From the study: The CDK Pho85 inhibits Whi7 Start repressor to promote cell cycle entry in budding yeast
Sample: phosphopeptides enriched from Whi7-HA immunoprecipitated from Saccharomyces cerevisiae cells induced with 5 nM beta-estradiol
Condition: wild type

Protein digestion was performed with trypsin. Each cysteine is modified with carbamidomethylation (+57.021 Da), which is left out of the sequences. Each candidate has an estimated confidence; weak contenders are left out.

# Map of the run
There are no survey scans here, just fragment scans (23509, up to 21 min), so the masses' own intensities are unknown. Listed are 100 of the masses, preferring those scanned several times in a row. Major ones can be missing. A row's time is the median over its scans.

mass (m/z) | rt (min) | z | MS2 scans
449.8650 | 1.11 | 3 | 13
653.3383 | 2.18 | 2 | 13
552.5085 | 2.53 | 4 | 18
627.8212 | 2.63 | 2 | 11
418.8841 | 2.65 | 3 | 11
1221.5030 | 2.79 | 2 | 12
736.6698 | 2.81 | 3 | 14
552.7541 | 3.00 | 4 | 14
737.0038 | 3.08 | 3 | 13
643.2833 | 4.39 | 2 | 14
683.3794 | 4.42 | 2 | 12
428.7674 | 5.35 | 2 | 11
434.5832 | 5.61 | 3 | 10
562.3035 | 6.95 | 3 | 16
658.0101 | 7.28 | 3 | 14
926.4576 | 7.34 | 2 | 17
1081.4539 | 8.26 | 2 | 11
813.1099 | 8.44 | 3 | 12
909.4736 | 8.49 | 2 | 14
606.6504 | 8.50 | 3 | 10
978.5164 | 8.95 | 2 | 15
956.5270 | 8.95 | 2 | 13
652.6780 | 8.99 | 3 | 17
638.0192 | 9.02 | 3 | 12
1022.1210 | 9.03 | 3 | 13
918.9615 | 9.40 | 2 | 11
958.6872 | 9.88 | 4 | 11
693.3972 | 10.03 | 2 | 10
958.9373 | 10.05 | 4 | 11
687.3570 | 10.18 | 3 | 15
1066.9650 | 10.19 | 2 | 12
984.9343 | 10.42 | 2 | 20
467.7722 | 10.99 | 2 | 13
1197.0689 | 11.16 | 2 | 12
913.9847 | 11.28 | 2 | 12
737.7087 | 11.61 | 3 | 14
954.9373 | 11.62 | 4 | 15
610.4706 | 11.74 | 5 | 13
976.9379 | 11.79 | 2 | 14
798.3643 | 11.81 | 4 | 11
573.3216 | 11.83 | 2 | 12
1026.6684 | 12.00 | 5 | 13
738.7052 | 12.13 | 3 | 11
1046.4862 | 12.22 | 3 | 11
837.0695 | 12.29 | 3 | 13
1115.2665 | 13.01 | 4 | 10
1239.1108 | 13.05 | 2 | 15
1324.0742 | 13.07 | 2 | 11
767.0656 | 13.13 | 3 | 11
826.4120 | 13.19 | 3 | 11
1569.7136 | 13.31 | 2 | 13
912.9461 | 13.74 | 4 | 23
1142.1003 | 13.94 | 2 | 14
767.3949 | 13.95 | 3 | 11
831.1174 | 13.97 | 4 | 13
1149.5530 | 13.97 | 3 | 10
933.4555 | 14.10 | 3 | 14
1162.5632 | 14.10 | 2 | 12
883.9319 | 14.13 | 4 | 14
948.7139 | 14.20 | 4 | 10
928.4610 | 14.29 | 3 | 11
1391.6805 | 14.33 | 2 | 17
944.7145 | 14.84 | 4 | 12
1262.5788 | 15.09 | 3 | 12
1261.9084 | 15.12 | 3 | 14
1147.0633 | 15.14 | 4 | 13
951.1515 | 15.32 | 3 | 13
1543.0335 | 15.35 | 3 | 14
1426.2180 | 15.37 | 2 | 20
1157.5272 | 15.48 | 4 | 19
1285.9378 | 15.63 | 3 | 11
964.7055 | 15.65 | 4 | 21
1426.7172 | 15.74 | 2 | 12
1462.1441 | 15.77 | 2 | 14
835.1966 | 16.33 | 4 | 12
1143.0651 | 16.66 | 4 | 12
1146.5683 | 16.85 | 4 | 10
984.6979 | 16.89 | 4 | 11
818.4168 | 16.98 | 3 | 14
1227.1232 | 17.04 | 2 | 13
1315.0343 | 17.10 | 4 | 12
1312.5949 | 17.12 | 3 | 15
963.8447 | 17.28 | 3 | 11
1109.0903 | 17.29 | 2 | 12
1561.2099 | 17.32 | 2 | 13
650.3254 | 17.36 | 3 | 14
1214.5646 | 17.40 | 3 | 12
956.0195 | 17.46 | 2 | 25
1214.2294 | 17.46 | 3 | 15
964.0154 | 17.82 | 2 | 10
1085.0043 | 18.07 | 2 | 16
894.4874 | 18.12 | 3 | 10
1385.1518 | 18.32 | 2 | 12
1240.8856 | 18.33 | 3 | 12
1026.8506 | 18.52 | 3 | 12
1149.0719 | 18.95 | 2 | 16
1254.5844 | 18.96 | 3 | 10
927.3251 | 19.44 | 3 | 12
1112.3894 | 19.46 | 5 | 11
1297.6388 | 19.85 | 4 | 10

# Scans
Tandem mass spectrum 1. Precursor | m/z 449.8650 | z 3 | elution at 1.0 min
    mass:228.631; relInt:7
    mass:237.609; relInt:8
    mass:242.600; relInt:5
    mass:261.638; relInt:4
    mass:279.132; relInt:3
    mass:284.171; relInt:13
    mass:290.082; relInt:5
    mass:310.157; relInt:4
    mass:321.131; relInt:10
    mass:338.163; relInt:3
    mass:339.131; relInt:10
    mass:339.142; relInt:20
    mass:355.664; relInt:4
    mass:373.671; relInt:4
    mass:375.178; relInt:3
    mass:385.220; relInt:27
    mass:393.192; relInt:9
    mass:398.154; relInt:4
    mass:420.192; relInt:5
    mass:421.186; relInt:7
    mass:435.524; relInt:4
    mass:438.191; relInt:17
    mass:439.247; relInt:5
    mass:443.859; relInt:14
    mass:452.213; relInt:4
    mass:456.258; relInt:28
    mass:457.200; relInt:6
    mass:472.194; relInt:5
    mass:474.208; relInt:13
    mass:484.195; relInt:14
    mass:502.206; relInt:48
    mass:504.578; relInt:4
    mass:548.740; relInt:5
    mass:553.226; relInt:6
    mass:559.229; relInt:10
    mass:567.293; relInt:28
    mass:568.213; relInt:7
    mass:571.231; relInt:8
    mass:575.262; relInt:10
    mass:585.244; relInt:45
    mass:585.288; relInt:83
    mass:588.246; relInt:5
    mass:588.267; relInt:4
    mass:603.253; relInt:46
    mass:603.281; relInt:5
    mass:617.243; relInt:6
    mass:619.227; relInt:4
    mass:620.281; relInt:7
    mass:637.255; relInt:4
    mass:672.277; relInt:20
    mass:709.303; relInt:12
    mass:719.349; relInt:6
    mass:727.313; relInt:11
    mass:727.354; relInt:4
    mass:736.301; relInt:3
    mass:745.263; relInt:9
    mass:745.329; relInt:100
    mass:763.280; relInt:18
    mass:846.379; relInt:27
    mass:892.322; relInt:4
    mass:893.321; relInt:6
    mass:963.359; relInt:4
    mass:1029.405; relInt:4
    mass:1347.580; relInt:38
Assignments:
y2	284.171
y3	385.220
y4	456.258
y4^2+	228.631
y5	585.288
y6	745.329
y7	846.379
y9^2+	548.740
b3	339.142
b4	502.206
b5	603.253
b6	763.280
b7	892.322
b8	963.359
y5-H2O	567.293
y6-H2O	727.313
b3-H2O	321.131
b4-H2O	484.195
b4-H2O^2+	242.600
b5-H2O	585.244
b6-H2O	745.263
a4	474.208
precursor-H2O^3+	443.859
precursor	1347.580
int. CE	290.082
Possible peptides:
1. HNSYTCEATHK [99%]

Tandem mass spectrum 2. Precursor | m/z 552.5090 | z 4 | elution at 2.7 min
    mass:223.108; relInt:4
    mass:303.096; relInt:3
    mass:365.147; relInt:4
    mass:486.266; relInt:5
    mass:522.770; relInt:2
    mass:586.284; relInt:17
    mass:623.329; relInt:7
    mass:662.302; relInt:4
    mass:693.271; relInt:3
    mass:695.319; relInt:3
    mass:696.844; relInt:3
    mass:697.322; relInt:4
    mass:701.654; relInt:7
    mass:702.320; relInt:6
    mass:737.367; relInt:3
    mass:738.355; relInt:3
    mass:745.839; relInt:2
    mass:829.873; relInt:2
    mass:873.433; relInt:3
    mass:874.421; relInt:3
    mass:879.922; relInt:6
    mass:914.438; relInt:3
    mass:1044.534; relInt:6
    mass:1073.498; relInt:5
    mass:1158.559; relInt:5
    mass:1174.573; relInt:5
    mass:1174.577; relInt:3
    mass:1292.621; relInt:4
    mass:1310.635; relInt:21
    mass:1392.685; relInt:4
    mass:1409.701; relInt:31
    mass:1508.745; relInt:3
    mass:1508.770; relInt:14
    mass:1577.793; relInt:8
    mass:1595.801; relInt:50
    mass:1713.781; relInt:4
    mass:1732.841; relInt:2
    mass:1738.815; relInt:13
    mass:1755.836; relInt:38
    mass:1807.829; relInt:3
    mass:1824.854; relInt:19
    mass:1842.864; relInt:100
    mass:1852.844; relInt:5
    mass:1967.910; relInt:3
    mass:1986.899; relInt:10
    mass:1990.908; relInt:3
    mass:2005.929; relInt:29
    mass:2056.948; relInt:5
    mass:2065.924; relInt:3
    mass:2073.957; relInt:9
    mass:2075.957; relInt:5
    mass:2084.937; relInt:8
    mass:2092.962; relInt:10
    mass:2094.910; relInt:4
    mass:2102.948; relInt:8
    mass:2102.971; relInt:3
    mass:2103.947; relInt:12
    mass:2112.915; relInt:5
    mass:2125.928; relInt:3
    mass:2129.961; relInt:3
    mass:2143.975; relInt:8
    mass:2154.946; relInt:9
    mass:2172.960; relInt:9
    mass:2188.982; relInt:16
Assignments:
y4	486.266
y5	623.329
y6	737.367
y7	874.421
y9	1044.534
y9^2+	522.770
y11	1310.635
y12	1409.701
y13	1508.770
y14	1595.801
y15	1755.836
y16	1842.864
y17	2005.929
y18	2092.962
b3	365.147
y11-H2O	1292.621
y12-NH3	1392.685
y12-NH3^2+	696.844
y14-H2O	1577.793
y15-NH3	1738.815
y16-H2O	1824.854
Possible peptides:
1. NSYSCSVVHEGLHNHHTTK [99%]

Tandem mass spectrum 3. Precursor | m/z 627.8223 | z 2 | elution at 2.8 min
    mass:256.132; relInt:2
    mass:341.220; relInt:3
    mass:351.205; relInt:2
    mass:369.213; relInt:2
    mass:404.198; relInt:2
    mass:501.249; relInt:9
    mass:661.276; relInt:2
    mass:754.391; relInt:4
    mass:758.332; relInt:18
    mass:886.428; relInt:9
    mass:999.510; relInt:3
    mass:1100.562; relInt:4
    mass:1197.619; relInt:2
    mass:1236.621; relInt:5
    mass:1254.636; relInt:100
Assignments:
y3	404.198
y4	501.249
y5	661.276
y6	758.332
y7	886.428
y8	999.510
y9	1100.562
y10	1197.619
b3	256.132
b4	369.213
b7	754.391
b4-H2O	351.205
a4	341.220
precursor	1254.636
Possible peptides:
1. GPTIKPCPPCK [99%]

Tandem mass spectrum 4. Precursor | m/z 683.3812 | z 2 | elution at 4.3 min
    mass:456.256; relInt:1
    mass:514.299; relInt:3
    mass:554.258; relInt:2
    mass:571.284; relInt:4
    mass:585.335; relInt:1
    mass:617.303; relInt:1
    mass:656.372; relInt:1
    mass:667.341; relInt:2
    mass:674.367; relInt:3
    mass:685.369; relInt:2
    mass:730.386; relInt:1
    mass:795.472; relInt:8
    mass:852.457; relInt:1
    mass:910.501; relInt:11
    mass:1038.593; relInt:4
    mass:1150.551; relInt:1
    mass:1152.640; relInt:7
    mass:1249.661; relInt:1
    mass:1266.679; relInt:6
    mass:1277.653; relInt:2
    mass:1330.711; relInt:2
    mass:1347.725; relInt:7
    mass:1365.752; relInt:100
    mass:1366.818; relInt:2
Assignments:
y4	514.299
y5	585.335
y7	795.472
y8	910.501
y9	1038.593
y10	1152.640
y11	1266.679
b4	456.256
b5	571.284
b8	852.457
y11-NH3	1249.661
b5-NH3	554.258
b6-NH3	667.341
precursor-H2O^2+	674.367
precursor	1365.752
Possible peptides:
1. VNNKDLPAPIER [99%]

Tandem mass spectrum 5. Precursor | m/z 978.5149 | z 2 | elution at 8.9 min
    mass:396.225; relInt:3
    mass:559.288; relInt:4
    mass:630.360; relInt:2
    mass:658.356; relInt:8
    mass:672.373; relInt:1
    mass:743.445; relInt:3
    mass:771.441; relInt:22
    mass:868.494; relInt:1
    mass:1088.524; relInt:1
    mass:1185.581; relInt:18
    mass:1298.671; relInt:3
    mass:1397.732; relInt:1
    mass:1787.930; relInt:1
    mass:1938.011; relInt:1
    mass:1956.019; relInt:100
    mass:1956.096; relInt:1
Assignments:
y9	1088.524
y10	1185.581
y11	1298.671
y12	1397.732
y15	1787.930
b4	396.225
b5	559.288
b6	658.356
b7	771.441
b8	868.494
a6	630.360
a7	743.445
precursor	1956.019
Possible peptides:
1. APQVYVLPPPEEEMTKK [90%]

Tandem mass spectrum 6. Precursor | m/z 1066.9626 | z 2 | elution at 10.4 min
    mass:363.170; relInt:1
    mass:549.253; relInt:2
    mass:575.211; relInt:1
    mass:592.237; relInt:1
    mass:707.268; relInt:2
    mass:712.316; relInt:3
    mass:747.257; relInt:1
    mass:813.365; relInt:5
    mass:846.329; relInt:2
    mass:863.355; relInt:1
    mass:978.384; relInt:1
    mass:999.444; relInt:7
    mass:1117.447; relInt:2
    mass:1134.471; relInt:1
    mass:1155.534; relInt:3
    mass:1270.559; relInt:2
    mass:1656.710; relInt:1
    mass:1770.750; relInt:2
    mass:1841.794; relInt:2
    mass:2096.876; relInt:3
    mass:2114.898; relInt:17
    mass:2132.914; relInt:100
Assignments:
y5	549.253
y6	712.316
y7	813.365
y8	999.444
y10	1155.534
y11	1270.559
y15	1656.710
y16	1770.750
y17	1841.794
b3	363.170
b5	592.237
b6	707.268
b8	863.355
b9	978.384
b11	1134.471
b5-NH3	575.211
b7-NH3	747.257
b8-NH3	846.329
b11-NH3	1117.447
precursor	2132.914
Possible peptides:
1. QYANDN[+0.9840]GVDGVWTYDDATK [99%]

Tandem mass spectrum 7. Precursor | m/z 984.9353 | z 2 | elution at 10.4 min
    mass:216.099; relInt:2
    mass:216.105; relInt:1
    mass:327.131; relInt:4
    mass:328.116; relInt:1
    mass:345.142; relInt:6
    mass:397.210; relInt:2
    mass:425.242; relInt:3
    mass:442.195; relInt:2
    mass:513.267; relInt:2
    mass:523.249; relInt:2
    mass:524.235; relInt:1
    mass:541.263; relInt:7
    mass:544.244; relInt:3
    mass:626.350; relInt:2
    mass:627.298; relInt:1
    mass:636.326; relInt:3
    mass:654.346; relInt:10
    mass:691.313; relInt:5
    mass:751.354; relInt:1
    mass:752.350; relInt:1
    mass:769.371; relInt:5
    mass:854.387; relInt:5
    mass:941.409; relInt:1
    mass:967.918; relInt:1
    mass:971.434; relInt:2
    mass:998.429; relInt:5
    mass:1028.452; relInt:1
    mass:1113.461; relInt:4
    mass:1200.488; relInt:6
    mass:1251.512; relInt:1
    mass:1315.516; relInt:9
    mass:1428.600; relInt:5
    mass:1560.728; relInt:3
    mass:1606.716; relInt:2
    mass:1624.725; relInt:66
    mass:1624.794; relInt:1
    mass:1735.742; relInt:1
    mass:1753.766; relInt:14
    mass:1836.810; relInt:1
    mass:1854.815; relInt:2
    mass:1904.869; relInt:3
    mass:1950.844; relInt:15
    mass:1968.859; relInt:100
Assignments:
y3	397.210
y4	544.244
y5	691.313
y7	941.409
y8	998.429
y9	1113.461
y10	1200.488
y11	1315.516
y12	1428.600
y14	1624.725
y15	1753.766
y16	1854.815
b2	216.099
b3	345.142
b4	442.195
b5	541.263
b6	654.346
b7	769.371
b9	971.434
b10	1028.452
y11-CH4SO	1251.512
y14-CH4SO	1560.728
y14-H2O	1606.716
y16-H2O	1836.810
b3-H2O	327.131
b3-NH3	328.116
b5-H2O	523.249
b5-NH3	524.235
b7-NH3	752.350
a5	513.267
a6	626.350
precursor	1968.859
int. PVLD	425.242
int. PVLDSD	627.298
Possible peptides:
1. NTEPVLDSDGSYFM[+15.9949]YSK [99%]

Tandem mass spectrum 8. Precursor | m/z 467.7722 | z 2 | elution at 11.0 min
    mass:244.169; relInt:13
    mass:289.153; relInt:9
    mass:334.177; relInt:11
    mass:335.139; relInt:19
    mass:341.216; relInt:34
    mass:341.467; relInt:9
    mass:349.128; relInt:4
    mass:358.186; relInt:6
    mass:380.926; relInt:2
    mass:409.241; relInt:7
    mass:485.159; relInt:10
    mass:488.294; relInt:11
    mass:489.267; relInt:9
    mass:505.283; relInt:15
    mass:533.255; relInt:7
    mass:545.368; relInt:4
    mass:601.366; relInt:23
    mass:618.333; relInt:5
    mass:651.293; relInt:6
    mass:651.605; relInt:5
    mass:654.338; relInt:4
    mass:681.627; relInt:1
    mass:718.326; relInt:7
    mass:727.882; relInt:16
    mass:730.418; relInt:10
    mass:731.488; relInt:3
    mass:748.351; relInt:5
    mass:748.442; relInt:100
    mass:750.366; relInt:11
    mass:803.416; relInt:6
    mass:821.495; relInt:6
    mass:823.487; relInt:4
Assignments:
y2	244.169
y3	341.216
y4	488.294
y5	601.366
y6	748.442
b3	334.177
int. FIFP	505.283
Possible peptides:
1. SVFIFPPK [99%]

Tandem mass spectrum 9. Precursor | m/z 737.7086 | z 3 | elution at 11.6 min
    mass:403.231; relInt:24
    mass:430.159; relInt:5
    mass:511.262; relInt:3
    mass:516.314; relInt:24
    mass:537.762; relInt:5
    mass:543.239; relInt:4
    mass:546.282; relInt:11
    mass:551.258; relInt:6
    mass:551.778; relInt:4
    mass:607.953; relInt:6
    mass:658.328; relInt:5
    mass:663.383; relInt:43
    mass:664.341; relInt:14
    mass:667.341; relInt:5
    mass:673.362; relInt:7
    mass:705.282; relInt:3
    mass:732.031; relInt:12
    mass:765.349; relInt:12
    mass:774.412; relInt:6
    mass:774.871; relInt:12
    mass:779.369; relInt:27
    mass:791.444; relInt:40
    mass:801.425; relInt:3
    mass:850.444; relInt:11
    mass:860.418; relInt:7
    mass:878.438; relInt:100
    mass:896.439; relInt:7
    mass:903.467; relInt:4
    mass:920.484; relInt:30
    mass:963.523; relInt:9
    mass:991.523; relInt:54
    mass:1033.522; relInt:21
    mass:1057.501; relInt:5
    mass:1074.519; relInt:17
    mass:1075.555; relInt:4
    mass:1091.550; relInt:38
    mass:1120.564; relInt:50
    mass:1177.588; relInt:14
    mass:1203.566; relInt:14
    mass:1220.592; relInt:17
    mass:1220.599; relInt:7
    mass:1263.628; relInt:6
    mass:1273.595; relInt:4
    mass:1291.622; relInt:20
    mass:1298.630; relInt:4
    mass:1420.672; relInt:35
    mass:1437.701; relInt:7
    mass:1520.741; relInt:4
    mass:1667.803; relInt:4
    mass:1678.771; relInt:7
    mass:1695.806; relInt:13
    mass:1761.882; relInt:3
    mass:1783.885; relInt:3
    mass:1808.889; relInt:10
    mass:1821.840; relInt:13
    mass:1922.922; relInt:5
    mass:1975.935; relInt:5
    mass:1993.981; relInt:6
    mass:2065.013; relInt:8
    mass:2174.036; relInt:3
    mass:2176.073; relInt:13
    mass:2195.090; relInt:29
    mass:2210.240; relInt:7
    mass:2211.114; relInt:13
Assignments:
y4	403.231
y5	516.314
y6	663.383
y7	791.444
y8	920.484
y10	1091.550
y10^2+	546.282
y11	1220.592
y12^2+	667.341
b5	551.258
b6	664.341
b7	779.369
b8	878.438
b9	991.523
b10	1120.564
b11	1177.588
b12	1291.622
b13	1420.672
b14^2+	774.871
b15	1695.806
b16	1808.889
b17	1922.922
b18	1993.981
b19	2065.013
y7-NH3	774.412
y8-NH3	903.467
y10-NH3	1074.519
y10-NH3^2+	537.762
y11-NH3	1203.566
b10-H2O^2+	551.778
b15-NH3	1678.771
b16-NH3^2+	896.439
a8	850.444
a9	963.523
a12	1263.628
a15	1667.803
precursor-NH3^3+	732.031
precursor	2211.114
int. EGNE	430.159
Possible peptides:
1. LGEHNIDVLEGNEQFINAAK [99%]

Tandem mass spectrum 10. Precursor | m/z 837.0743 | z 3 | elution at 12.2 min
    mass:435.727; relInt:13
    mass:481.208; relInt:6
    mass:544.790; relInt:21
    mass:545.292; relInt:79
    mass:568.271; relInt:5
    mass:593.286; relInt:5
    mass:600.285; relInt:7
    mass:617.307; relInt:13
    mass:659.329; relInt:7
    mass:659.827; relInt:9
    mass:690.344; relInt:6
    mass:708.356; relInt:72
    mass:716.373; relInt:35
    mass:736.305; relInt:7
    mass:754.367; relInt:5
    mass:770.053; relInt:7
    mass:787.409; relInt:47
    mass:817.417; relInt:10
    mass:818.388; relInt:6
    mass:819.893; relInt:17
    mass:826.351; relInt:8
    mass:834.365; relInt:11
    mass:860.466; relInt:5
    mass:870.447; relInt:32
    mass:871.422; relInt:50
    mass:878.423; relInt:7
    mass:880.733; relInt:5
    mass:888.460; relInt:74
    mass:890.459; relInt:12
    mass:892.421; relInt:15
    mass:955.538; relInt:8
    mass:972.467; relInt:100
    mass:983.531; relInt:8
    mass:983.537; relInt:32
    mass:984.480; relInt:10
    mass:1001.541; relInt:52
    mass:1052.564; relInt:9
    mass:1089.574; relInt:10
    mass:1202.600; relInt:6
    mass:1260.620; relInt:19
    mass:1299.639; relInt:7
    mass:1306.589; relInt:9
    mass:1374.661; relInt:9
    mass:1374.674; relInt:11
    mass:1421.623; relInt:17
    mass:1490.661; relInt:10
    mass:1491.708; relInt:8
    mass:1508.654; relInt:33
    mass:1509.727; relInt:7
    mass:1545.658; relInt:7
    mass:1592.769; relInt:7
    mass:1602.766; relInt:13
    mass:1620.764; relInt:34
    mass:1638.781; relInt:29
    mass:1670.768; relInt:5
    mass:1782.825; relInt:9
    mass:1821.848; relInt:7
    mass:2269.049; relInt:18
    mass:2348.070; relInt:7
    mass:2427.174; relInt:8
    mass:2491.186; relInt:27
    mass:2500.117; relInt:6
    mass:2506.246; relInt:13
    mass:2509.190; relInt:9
Assignments:
y5	545.292
y6	708.356
y7	871.422
y8	972.467
y9^2+	568.271
y15^2+	818.388
b4	617.307
b5	716.373
b6	787.409
b13	1374.674
b15	1638.781
y6-H2O	690.344
b4-NH3	600.285
b16-H2O^2+	892.421
Possible peptides:
1. RLEW[+31.9898]VASISGGVSYTYYPDSVK [35%]

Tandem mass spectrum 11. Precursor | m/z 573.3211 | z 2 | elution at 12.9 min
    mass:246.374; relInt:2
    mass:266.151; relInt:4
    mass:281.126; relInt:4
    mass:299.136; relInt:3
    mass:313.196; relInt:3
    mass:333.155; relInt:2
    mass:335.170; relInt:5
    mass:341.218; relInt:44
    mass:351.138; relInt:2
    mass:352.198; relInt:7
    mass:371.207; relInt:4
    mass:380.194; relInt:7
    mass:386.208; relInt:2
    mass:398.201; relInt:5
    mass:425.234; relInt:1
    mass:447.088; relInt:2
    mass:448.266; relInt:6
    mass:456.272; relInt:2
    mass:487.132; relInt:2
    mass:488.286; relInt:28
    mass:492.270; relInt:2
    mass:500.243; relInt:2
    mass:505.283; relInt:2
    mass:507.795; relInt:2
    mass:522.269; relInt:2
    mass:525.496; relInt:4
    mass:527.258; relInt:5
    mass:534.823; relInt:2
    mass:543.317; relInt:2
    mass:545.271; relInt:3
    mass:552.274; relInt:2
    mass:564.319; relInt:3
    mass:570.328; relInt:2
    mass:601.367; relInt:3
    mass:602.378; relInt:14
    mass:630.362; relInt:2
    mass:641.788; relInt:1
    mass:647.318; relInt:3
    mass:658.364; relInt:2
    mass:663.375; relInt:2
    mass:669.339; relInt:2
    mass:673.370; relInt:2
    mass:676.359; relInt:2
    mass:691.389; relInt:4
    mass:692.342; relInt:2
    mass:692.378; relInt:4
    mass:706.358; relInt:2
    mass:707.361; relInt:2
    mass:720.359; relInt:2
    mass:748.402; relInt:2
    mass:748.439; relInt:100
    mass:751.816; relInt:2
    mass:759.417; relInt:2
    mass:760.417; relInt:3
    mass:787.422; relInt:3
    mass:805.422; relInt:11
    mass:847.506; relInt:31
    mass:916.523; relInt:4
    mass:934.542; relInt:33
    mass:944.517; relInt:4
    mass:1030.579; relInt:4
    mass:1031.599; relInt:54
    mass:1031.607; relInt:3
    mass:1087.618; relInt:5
Against scan 8, the neutral mass is about 211.10 Da heavier. The peaks in common include scan 8's y3, y4, y5 and y6. Shifted by that mass: scan 8's b3 to 545.271 (b6 here).
Assignments:
y3	341.218
y4	488.286
y5	601.367
y6	748.439
y7	847.506
y8	934.542
y9	1031.599
b4	299.136
b5	398.201
b6	545.271
b7	658.364
b8	805.422
y8-H2O	916.523
y9-NH3^2+	507.795
b4-H2O	281.126
b5-H2O	380.194
b6-H2O	527.258
b8-H2O	787.422
a7	630.362
precursor-H2O^2+	564.319
int. FIFP	505.283
Possible peptides:
1. GGPSVFIFPPK [99%]

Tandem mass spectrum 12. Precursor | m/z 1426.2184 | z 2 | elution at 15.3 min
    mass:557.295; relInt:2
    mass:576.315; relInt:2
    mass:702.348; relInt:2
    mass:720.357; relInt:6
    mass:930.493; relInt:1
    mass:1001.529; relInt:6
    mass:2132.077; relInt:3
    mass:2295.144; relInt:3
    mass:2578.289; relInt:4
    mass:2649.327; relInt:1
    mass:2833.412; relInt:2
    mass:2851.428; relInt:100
Assignments:
y5	576.315
y21	2132.077
y22	2295.144
y25	2578.289
y26	2649.327
b6	557.295
b7	720.357
b9	930.493
b10	1001.529
b7-H2O	702.348
precursor	2851.428
Possible peptides:
1. TTAPSVYPLAPVCGDTTGSSVTLGCLVK [90%]

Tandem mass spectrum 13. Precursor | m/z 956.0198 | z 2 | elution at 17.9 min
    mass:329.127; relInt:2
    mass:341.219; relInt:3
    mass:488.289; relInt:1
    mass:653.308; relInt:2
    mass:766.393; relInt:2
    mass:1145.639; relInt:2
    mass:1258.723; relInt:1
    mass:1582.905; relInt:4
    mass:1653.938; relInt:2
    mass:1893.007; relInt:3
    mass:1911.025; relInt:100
Assignments:
y3	341.219
y4	488.289
y11	1145.639
y12	1258.723
y15	1582.905
y16	1653.938
b3	329.127
b6	653.308
b7	766.393
precursor	1911.025
Possible peptides:
1. CPAPNLLGGPSVFIFPPK [90%]

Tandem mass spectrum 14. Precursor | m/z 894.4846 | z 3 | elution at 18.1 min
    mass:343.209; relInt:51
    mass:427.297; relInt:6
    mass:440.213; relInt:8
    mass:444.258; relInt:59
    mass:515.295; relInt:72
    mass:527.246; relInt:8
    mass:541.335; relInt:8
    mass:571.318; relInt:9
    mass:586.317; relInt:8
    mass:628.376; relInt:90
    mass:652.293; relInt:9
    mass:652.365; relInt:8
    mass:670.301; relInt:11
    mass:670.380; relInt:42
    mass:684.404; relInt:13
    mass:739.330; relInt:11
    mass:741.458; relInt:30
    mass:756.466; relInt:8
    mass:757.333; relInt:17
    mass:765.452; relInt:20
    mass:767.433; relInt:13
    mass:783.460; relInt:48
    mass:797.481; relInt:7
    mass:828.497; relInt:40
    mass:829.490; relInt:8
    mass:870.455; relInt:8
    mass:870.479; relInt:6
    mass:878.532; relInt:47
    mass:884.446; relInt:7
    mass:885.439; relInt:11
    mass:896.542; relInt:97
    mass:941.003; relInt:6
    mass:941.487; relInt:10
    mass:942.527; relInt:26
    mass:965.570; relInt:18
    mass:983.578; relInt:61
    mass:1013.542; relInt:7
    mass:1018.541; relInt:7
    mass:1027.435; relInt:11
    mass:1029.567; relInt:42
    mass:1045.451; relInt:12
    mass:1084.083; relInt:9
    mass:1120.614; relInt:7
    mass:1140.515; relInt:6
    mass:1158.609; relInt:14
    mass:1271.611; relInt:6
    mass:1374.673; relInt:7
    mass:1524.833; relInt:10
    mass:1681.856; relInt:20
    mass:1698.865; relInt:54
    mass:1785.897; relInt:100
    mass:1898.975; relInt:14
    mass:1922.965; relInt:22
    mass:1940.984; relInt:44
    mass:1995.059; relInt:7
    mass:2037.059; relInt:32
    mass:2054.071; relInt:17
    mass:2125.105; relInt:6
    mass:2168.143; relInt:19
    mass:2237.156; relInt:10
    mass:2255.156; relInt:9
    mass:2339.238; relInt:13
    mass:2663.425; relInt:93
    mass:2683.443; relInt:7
Assignments:
y3	343.209
y4	444.258
y5	515.295
y6	628.376
y7	741.458
y8	828.497
y9	942.527
y10	1029.567
y11	1158.609
y13	1374.673
y16	1698.865
y17	1785.897
y18	1898.975
y21	2255.156
b4	427.297
b5	541.335
b6	670.380
b7	783.460
b8	896.542
b9	983.578
b18	1940.984
b19	2054.071
b22	2339.238
y16-NH3	1681.856
y17-H2O^2+	884.446
y18-H2O^2+	941.003
y18-NH3^2+	941.487
y19-NH3	1995.059
y21-H2O	2237.156
b6-H2O	652.365
b7-H2O	765.452
b8-H2O	878.532
b9-H2O	965.570
b18-H2O	1922.965
b19-NH3	2037.059
int. PNLD	440.213
int. PNLDTE	670.301
Possible peptides:
1. VLTINELISPNLDTESNSLLATPAR [99%]

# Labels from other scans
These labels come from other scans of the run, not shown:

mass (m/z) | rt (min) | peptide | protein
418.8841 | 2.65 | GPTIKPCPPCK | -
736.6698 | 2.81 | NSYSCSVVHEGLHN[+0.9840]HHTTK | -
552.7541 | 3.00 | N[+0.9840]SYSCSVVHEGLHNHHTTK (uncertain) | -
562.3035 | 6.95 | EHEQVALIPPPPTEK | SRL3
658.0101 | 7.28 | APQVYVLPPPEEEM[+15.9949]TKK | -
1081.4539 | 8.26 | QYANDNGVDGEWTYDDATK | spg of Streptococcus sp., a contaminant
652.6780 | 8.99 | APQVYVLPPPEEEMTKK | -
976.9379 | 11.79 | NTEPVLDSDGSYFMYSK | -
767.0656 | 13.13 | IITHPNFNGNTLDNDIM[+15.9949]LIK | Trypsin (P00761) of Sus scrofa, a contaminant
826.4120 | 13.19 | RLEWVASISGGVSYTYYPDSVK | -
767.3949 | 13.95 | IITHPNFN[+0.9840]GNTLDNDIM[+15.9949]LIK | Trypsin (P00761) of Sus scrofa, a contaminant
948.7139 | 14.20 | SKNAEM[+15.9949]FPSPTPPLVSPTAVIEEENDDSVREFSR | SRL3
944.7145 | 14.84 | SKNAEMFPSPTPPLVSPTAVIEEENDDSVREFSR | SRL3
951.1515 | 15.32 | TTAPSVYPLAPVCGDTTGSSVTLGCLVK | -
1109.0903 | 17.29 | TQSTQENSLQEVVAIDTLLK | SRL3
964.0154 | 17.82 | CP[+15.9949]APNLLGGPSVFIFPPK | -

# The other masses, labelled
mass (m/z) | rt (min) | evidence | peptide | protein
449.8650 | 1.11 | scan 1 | HNSYTCEATHK | -
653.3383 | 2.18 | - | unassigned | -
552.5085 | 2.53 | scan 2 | NSYSCSVVHEGLHNHHTTK | -
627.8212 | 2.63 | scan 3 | GPTIKPCPPCK | -
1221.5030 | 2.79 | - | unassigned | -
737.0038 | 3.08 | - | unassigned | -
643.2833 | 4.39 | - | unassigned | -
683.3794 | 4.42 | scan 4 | VNNKDLPAPIER | -
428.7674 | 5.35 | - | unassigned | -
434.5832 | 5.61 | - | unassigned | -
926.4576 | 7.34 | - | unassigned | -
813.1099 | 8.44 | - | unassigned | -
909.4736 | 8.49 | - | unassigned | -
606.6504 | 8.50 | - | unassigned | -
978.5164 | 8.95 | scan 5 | APQVYVLPPPEEEMTKK | -
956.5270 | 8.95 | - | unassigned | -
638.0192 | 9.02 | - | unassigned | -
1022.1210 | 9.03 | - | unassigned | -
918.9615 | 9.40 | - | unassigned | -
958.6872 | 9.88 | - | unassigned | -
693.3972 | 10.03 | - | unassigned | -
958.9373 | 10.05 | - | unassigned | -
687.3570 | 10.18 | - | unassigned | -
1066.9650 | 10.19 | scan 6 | QYANDN[+0.9840]GVDGVWTYDDATK | spg of Streptococcus sp., a contaminant
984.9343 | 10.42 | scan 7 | NTEPVLDSDGSYFM[+15.9949]YSK | -
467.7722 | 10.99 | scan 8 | SVFIFPPK | -
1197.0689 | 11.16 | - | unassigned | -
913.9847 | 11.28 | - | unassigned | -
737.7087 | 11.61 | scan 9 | LGEHNIDVLEGNEQFINAAK | Trypsin (P00761) of Sus scrofa, a contaminant
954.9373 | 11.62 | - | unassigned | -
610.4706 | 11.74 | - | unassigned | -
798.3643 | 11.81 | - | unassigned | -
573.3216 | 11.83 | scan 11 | GGPSVFIFPPK | -
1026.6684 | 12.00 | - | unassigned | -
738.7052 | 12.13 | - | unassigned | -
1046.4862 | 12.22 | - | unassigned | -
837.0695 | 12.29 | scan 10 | RLEW[+31.9898]VASISGGVSYTYYPDSVK (only a guess) | -
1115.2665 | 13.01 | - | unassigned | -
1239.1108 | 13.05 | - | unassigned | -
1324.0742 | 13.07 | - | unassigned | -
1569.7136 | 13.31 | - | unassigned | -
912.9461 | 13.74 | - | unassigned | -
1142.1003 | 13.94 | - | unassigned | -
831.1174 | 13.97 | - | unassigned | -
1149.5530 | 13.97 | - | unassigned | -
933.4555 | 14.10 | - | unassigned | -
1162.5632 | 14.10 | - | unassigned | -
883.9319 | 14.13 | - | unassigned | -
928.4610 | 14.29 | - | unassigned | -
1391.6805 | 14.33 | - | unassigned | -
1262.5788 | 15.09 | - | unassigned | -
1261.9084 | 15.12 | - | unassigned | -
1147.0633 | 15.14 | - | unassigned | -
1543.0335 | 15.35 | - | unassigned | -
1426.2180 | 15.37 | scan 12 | TTAPSVYPLAPVCGDTTGSSVTLGCLVK | -
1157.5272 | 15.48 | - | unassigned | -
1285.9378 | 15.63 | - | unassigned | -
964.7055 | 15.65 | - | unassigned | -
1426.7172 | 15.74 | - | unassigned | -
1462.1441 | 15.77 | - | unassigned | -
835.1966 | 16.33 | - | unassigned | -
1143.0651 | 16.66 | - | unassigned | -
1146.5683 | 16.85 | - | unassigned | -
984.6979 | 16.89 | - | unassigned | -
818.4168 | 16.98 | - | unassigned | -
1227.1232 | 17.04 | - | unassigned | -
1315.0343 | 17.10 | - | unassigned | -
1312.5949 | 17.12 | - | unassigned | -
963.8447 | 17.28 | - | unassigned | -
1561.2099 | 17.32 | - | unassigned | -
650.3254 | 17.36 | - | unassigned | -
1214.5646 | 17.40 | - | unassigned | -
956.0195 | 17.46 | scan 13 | CPAPNLLGGPSVFIFPPK | -
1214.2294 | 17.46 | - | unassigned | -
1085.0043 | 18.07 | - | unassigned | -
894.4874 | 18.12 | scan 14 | VLTINELISPNLDTESNSLLATPAR | SRL3
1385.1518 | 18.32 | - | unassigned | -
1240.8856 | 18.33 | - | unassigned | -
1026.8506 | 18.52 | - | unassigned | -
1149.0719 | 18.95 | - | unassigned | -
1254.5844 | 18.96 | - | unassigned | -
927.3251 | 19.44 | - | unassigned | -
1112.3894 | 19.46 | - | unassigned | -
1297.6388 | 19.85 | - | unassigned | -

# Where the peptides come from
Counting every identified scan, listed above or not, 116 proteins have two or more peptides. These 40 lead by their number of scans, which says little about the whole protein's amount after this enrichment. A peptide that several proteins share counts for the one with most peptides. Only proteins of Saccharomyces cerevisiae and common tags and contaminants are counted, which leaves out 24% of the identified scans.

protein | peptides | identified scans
Protein SRL3 (SRL3, P36167) | 33 | 401
Keratin, type II cytoskeletal 1 (KRT1, P04264, Homo sapiens), a common contaminant | 60 | 236
Keratin, type I cytoskeletal 9 (KRT9, P35527, Homo sapiens), a common contaminant | 48 | 225
Trypsin (P00761, Sus scrofa), a common contaminant | 34 | 162
Keratin, type I cytoskeletal 10 (KRT10, P13645, Homo sapiens), a common contaminant | 44 | 160
Immunoglobulin G-binding protein G (spg, P06654, Streptococcus sp.), a common contaminant | 13 | 104
Protein BMH1 (BMH1, P29311) | 25 | 93
Keratin, type II cytoskeletal 2 epidermal (KRT2, P35908, Homo sapiens), a common contaminant | 37 | 90
Heat shock protein SSA2 (SSA2, P10592) | 33 | 78
Ribosome-associated molecular chaperone SSB1 (SSB1, P11484) | 31 | 55
Keratin, type I cytoskeletal 14 (KRT14, P02533, Homo sapiens), a common contaminant | 26 | 49
Elongation factor 1-alpha (TEF1, P02994) | 18 | 45
Large ribosomal subunit protein uL24B (RPL26B, P53221) | 15 | 39
Keratin, type II cytoskeletal 5 (KRT5, P13647, Homo sapiens), a common contaminant | 21 | 33
Cyclin-dependent kinase 1 (CDC28, P00546) | 17 | 32
Enolase 2 (ENO2, P00925) | 15 | 29
Small ribosomal subunit protein uS3 (RPS3, P05750) | 11 | 28
Cyclin-dependent kinases regulatory subunit (CKS1, P20486) | 6 | 25
Regulatory protein SWI4 (SWI4, P25302) | 13 | 24
Keratin, type II cytoskeletal 6A (KRT6A, P02538, Homo sapiens), a common contaminant | 10 | 24
Peroxiredoxin TSA1 (TSA1, P34760) | 11 | 23
Albumin (ALB, P02769, Bos taurus), a common contaminant | 14 | 22
Alpha-S1-casein (CSN1S1, P02662, Bos taurus), a common contaminant | 7 | 21
General transcriptional corepressor TUP1 (TUP1, P16649) | 11 | 20
Glyceraldehyde-3-phosphate dehydrogenase 3 (TDH3, P00359) | 11 | 20
Keratin, type I cytoskeletal 16 (KRT16, P08779, Homo sapiens), a common contaminant | 10 | 20
Endoplasmic reticulum chaperone BiP (KAR2, P16474) | 11 | 19
Pyruvate kinase 1 (CDC19, P00549) | 11 | 19
Large ribosomal subunit protein uL4A (RPL4A, P10664) | 11 | 18
Small ribosomal subunit protein eS19A (RPS19A, P07280) (or a close relative) | 6 | 17
Small ribosomal subunit protein uS13A (RPS18A, P0CX55) | 7 | 16
Regulatory protein SWI6 (SWI6, P09959) | 8 | 15
Small ribosomal subunit protein uS11A (RPS14A, P06367) (or a close relative) | 8 | 15
Small ribosomal subunit protein eS1A (RPS1A, P33442) | 8 | 15
Small ribosomal subunit protein uS10 (RPS20, P38701) | 5 | 15
Small ribosomal subunit protein eS10A (RPS10A, Q08745) (or a close relative) | 5 | 15
G1/S-specific cyclin CLN2 (CLN2, P20438) | 5 | 14
Pyruvate decarboxylase isozyme 1 (PDC1, P06169) | 9 | 13
Small ribosomal subunit protein uS7 (RPS5, P26783) | 7 | 13
Large ribosomal subunit protein uL6A (RPL9A, P05738) | 5 | 13